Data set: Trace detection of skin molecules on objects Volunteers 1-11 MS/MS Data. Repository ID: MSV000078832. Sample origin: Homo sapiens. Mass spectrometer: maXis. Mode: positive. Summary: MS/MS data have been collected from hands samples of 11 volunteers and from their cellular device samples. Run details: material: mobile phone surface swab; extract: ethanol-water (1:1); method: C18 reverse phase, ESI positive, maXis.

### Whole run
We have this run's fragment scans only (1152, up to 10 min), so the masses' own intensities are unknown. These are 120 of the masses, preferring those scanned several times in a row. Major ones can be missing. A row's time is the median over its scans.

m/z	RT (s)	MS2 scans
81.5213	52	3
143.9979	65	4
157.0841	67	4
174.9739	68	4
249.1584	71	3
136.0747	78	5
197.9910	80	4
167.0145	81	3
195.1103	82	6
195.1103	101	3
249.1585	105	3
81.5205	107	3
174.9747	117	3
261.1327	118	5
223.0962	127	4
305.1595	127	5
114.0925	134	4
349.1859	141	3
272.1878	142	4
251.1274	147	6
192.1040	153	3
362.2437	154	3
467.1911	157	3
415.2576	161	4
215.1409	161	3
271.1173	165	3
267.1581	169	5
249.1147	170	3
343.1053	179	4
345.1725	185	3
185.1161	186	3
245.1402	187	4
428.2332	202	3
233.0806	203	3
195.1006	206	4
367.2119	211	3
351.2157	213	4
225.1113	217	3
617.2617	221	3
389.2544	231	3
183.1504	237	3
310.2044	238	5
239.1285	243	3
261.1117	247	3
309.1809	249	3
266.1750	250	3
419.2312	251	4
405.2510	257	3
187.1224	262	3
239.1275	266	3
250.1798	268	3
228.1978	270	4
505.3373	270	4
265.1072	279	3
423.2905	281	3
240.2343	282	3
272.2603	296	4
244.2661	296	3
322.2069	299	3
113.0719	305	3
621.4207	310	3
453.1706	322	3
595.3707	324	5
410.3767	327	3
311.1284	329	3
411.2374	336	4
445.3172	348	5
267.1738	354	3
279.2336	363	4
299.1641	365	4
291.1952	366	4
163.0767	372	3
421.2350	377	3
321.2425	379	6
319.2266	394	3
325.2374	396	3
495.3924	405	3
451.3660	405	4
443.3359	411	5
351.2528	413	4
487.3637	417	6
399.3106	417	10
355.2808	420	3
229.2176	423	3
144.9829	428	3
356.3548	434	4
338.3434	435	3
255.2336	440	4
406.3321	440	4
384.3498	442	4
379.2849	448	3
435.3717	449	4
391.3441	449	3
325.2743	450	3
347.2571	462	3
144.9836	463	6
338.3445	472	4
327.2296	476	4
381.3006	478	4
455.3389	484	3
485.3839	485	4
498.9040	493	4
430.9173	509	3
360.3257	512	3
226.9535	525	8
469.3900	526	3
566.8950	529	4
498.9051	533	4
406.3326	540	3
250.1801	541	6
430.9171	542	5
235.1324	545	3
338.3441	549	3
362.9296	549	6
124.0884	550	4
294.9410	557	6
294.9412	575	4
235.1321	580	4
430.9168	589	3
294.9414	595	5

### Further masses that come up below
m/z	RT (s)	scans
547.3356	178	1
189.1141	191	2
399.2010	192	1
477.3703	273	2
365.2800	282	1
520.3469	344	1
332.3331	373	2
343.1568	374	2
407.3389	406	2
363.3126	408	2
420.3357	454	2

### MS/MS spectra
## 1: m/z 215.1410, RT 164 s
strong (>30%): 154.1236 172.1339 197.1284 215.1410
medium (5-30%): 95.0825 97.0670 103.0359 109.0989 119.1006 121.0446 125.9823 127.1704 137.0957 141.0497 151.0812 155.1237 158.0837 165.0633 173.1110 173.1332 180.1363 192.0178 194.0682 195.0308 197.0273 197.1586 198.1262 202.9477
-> C10H19N2O3+; most likely C10H18N2O3 as [M+H]+. No structure assigned.
Possible structures for C10H18N2O3 [M+H]+ (probability): Dethiobiotin, CC1NC(=O)NC1CCCCCC(=O)O: 0.32; something else: 0.68
Peaks: 137.0957 C9H13O+ (loss of CH6N2O2); 154.1236 C9H16NO+ (loss of CH3NO2); 172.1339 C9H18NO2+ (loss of HNCO); 197.1284 C10H17N2O2+ (loss of H2O); 215.1410 precursor

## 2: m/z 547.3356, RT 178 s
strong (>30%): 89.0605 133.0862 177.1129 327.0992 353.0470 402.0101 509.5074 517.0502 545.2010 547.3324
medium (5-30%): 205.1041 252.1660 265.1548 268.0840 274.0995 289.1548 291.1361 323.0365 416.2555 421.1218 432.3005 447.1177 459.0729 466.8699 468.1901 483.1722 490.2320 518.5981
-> Likely dodecaethylene glycol, OCCOCCOCCOCCOCCOCCOCCOCCOCCOCCOCCOCCO (C24H50O13, [M+H]+). Much of the strong signal is not assigned to this ion.

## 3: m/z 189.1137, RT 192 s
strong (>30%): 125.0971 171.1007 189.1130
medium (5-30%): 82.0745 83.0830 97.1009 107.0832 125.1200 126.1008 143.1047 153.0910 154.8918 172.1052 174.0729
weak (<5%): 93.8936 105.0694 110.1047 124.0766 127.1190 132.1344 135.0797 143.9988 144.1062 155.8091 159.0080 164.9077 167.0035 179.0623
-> [M+H]+ of C9H16O4; best candidate, uncertain: Azelaic acid, O=C(O)CCCCCCCC(=O)O. Likely class: Fatty Acyls.
Possible structures for C9H16O4 [M+H]+ (probability): Azelaic acid, O=C(O)CCCCCCCC(=O)O: 0.67; something else: 0.33
Peaks: 97.1009 C7H13+ (loss of C2H4O4); 105.0694 C8H9+; 125.0971 C8H13O+ (loss of CH2O2 + H2O); 135.0797 C9H11O+ (loss of 3 H2O); 153.0910 C9H13O2+ (loss of 2 H2O); 171.1007 C9H15O3+ (loss of H2O); 189.1130 precursor

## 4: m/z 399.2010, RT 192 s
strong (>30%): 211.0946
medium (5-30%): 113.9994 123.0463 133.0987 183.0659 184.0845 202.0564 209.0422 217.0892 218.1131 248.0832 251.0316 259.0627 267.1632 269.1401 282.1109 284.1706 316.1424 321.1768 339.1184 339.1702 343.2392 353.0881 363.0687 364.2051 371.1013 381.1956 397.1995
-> Elutes with scan 3, and the two masses fit one molecule, C9H16O4, as [M+H]+ there and [2M+Na]+ here. [2M+Na]+ of C9H16O4; best candidate, uncertain: Azelaic acid, O=C(O)CCCCCCCC(=O)O. Likely class: Fatty Acyls. Another ion of the same compound would help confirm this.
Peaks: 183.0659 C9H11O4+; 209.0422 C8H10NaO5+; 211.0946 C9H16NaO4+

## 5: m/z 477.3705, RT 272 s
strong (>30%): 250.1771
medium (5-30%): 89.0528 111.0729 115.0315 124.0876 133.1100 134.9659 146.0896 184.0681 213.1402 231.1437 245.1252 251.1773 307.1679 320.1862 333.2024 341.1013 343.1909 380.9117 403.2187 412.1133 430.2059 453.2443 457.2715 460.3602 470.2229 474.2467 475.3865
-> Likely 1-(heptan-2-ylamino)cyclopentane-1-carboxylic acid, CCCCCC(C)NC1(C(=O)O)CCCC1 (C13H25NO2, [2M+Na]+). Another ion of the same compound would help confirm this.
Peaks: 250.1771 C13H25NNaO2+; 333.2024 C18H30NaO4+

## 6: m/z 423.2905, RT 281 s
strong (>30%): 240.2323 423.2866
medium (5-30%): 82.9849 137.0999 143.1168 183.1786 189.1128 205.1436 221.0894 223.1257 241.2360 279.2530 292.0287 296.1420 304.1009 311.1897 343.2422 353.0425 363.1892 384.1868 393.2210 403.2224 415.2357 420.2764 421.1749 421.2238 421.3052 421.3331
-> Likely CCCCCCCCCCCC(=O)NCCC[N+](C)(C)CC(O)CS(=O)(=O)[O-] or a close isomer (C20H42N2O5S, [M+H]+).

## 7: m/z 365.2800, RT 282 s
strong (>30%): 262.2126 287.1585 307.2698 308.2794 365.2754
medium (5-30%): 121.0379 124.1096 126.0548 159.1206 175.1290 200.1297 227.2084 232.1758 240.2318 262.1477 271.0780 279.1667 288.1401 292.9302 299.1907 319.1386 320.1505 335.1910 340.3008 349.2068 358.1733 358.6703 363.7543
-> [M+Na]+ of C19H38N2O3; a weak lead is Lauramidopropyl betaine, CCCCCCCCCCCC(=O)NCCC[N+](C)(C)CC(=O)[O-] or something close to it.

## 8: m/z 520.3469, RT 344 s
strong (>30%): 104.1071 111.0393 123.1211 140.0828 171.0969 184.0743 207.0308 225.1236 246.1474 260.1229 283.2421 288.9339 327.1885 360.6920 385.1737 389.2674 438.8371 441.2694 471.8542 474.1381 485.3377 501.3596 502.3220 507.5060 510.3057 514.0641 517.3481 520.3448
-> [M+H]+ of LPC 18:2, C26H50NO7P (rule-based lipid annotation).
Peaks: 104.1071 C5H14NO+; 225.1236 C9H22O4P+; 246.1474 C15H20NO2+; 283.2421 C21H31+; 389.2674 C24H37O4+; 520.3448 precursor

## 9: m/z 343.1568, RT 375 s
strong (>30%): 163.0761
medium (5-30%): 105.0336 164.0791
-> [M+H]+ of C20H22O5; best candidate, uncertain: Di(propylene glycol) dibenzoate, CC(COCC(C)OC(=O)c1ccccc1)OC(=O)c1ccccc1. A better scan would help confirm this.
Possible structures for C20H22O5 [M+H]+ (probability): Di(propylene glycol) dibenzoate, CC(COCC(C)OC(=O)c1ccccc1)OC(=O)c1ccccc1: 0.53; 2-(2-benzoyloxypropoxy)propyl benzoate, CC(COC(=O)c1ccccc1)OCC(C)OC(=O)c1ccccc1: 0.19; 3-(3-benzoyloxypropoxy)propyl benzoate, O=C(OCCCOCCCOC(=O)c1ccccc1)c1ccccc1: 0.07; something else: 0.21
Peaks: 105.0336 C7H5O+; 163.0761 C10H11O2+

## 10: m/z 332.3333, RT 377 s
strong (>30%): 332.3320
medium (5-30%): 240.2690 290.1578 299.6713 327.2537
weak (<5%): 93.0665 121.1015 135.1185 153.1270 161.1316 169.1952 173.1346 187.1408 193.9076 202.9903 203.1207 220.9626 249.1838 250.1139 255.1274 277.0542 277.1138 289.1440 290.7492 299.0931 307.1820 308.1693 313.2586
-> [M]+ of C23H42N; a weak lead is Benzyl-dimethyl-tetradecylammonium, CCCCCCCCCCCCCC[N+](C)(C)Cc1ccccc1 or something close to it.

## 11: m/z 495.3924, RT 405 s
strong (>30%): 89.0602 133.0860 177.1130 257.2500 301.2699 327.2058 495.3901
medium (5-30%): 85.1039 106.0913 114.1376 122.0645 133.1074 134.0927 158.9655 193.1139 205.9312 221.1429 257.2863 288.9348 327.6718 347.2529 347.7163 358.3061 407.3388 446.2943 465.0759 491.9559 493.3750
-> C26H55O8+; most likely C26H54O8 as [M+H]+. No structure assigned. Much of the strong signal is not assigned to this ion.

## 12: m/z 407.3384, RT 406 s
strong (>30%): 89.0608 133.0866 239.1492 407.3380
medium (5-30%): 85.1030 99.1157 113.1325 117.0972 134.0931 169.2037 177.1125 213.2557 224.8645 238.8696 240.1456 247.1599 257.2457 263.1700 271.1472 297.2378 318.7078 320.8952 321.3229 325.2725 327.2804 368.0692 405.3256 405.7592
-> [M+H]+ of C22H46O6; a weak lead is Laureth-5, CCCCCCCCCCCCOCCOCCOCCOCCOCCO or something close to it.

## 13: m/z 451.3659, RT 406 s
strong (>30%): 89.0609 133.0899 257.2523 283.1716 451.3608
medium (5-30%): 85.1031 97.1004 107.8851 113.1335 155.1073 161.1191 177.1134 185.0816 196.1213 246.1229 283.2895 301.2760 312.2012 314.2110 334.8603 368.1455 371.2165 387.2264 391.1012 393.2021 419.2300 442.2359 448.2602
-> C24H51O7+; most likely C24H50O7 as [M+H]+. No structure assigned. Much of the strong signal is not assigned to this ion.

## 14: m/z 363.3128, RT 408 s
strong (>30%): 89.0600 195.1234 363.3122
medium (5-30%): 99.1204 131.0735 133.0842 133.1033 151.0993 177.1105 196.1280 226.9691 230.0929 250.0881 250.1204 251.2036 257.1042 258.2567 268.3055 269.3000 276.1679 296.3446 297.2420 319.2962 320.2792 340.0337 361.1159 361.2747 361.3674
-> [M+H]+ of C20H42O5; a weak lead is 3,6,9,12-Tetraoxatetracosan-1-ol, CCCCCCCCCCCCOCCOCCOCCOCCO or something close to it. Much of the strong signal is not assigned to this ion.

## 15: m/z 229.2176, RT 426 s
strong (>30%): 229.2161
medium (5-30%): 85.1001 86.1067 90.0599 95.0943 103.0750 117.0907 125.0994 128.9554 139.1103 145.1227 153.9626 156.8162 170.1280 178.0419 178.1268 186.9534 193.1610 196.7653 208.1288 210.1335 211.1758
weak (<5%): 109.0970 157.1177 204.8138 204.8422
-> C14H29O2+; most likely C14H28O2 as [M+H]+. No structure assigned.

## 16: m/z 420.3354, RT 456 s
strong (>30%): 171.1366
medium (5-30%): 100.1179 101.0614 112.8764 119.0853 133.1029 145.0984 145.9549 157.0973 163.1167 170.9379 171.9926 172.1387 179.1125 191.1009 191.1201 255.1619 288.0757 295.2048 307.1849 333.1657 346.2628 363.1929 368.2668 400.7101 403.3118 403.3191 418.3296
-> Likely Triethylene glycol bis(2-ethylhexanoate), CCCCC(CC)C(=O)OCCOCCOCCOC(=O)C(CC)CCCC or a close isomer (C22H42O6, [M+NH4]+).
Possible structures for C22H42O6 [M+NH4]+ (probability): Triethylene glycol bis(2-ethylhexanoate), CCCCC(CC)C(=O)OCCOCCOCCOC(=O)C(CC)CCCC: 0.43; 2-[2-(2-octanoyloxyethoxy)ethoxy]ethyl octanoate, CCCCCCCC(=O)OCCOCCOCCOC(=O)CCCCCCC: 0.04; something else: 0.53
Peaks: 119.0853 C9H11+; 171.1366 C10H19O2+

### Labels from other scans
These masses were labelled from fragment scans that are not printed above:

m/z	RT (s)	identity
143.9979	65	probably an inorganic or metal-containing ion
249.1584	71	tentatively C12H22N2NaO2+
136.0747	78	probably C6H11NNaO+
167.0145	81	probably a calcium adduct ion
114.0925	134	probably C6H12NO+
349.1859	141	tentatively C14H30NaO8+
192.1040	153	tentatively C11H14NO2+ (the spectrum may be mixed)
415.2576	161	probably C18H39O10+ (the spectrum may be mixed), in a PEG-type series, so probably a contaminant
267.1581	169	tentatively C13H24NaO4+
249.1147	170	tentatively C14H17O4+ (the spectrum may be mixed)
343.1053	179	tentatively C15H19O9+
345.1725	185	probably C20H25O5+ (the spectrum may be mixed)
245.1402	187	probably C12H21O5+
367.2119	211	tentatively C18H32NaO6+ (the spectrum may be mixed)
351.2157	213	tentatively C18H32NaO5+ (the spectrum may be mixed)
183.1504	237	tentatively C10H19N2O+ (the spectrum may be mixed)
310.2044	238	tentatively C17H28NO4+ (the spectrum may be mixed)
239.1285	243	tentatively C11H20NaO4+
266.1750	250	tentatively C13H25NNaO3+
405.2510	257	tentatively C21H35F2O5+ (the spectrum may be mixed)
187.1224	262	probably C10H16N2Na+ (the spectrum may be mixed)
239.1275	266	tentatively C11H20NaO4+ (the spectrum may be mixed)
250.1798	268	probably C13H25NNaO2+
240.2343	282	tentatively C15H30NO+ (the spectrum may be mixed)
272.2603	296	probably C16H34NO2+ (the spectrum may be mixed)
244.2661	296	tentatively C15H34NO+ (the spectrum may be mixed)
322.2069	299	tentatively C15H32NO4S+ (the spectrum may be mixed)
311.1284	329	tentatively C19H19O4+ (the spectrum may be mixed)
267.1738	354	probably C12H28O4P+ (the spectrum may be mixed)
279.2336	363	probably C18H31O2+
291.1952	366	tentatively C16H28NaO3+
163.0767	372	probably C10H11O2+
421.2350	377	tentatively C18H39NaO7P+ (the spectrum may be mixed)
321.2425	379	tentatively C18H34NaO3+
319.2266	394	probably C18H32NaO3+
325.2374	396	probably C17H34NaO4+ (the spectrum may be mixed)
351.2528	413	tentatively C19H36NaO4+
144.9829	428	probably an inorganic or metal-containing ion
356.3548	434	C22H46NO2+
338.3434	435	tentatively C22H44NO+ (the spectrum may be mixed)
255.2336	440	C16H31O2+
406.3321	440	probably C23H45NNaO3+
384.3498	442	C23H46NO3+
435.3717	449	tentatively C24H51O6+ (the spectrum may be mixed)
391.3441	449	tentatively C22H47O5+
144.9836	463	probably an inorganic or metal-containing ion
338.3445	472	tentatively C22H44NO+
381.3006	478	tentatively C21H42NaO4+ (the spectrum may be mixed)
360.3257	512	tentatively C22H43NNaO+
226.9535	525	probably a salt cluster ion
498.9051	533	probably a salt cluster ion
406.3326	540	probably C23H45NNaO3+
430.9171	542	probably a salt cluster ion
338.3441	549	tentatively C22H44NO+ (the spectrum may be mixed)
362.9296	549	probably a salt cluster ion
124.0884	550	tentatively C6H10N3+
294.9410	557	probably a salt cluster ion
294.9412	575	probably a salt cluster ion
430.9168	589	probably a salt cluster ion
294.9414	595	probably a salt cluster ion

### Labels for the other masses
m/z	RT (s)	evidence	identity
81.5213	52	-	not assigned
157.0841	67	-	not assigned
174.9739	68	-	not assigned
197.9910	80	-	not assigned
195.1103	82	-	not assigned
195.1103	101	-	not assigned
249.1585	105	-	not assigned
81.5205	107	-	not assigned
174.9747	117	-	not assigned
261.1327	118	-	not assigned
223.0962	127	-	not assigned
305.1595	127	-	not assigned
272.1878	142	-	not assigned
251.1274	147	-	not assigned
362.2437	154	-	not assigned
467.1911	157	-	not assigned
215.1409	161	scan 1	probably C10H18N2O3 [M+H]+
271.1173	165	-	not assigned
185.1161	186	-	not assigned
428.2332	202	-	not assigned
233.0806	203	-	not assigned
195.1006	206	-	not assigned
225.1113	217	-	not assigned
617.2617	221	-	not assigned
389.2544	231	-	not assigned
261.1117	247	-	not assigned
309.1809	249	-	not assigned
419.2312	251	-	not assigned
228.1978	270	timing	probably [M+H]+ of the molecule that gives 477.3703 (C13H25NO2)
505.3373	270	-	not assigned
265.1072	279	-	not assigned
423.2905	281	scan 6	likely CCCCCCCCCCCC(=O)NCCC[N+](C)(C)CC(O)CS(=O)(=O)[O-] or an isomer, C20H42N2O5S [M+H]+, usually a lab contaminant
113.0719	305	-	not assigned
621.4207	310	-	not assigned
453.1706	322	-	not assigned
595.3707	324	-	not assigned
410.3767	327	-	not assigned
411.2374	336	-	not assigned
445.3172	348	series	probably an ethoxylated polymer, in a series 44.026 Da apart in neutral mass
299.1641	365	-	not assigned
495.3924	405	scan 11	probably C26H54O8 [M+H]+ (the spectrum may be mixed)
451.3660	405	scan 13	probably C24H50O7 [M+H]+ (the spectrum may be mixed)
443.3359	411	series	probably an ethoxylated polymer, in a series 44.026 Da apart in neutral mass
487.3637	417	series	probably an ethoxylated polymer, in a series 44.026 Da apart in neutral mass
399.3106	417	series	probably an ethoxylated polymer, in a series 44.026 Da apart in neutral mass
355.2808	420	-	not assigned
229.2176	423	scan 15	probably C14H28O2 [M+H]+
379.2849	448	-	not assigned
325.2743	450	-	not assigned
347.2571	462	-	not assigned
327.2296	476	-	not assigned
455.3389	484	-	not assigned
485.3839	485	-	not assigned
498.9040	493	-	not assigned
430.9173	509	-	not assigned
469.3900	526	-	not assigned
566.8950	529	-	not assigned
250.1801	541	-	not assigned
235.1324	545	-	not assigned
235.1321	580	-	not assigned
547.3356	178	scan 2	likely dodecaethylene glycol, C24H50O13 [M+H]+ (the spectrum may be mixed), usually a lab contaminant
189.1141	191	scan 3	tentatively Azelaic acid, C9H16O4 [M+H]+
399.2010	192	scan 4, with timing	probably [2M+Na]+ of the molecule that gives 189.1141 (tentatively Azelaic acid)
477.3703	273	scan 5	likely 1-(heptan-2-ylamino)cyclopentane-1-carboxylic acid, C13H25NO2 [2M+Na]+
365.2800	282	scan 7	tentatively Lauramidopropyl betaine or an isomer, C19H38N2O3 [M+Na]+, usually a lab contaminant
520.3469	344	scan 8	LPC 18:2, C26H50NO7P [M+H]+
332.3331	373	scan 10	tentatively Benzyl-dimethyl-tetradecylammonium or an isomer, C23H42N [M]+, usually a lab contaminant
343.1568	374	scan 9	tentatively Di(propylene glycol) dibenzoate, C20H22O5 [M+H]+, usually a lab contaminant
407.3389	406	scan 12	tentatively Laureth-5 or an isomer, C22H46O6 [M+H]+, usually a lab contaminant
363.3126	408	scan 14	tentatively 3,6,9,12-Tetraoxatetracosan-1-ol or an isomer, C20H42O5 [M+H]+ (the spectrum may be mixed), usually a lab contaminant
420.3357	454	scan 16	likely Triethylene glycol bis(2-ethylhexanoate) or an isomer, C22H42O6 [M+NH4]+, usually a lab contaminant

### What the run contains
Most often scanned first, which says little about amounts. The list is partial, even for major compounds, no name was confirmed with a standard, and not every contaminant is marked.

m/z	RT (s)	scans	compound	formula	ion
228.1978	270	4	likely 1-(heptan-2-ylamino)cyclopentane-1-carboxylic acid	C13H25NO2	probably [M+H]+
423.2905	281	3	likely CCCCCCCCCCCC(=O)NCCC[N+](C)(C)CC(O)CS(=O)(=O)[O-] or an isomer, usually a lab contaminant	C20H42N2O5S	[M+H]+
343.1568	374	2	tentatively Di(propylene glycol) dibenzoate, usually a lab contaminant	C20H22O5	[M+H]+
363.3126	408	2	tentatively 3,6,9,12-Tetraoxatetracosan-1-ol or an isomer (the spectrum may be mixed), usually a lab contaminant	C20H42O5	[M+H]+
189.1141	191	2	tentatively Azelaic acid	C9H16O4	[M+H]+
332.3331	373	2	tentatively Benzyl-dimethyl-tetradecylammonium or an isomer, usually a lab contaminant	C23H42N	[M]+
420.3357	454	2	likely Triethylene glycol bis(2-ethylhexanoate) or an isomer, usually a lab contaminant	C22H42O6	[M+NH4]+
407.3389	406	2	tentatively Laureth-5 or an isomer, usually a lab contaminant	C22H46O6	[M+H]+
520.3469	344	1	LPC 18:2	C26H50NO7P	[M+H]+
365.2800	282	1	tentatively Lauramidopropyl betaine or an isomer, usually a lab contaminant	C19H38N2O3	[M+Na]+
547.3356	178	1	likely dodecaethylene glycol (the spectrum may be mixed), usually a lab contaminant	C24H50O13	[M+H]+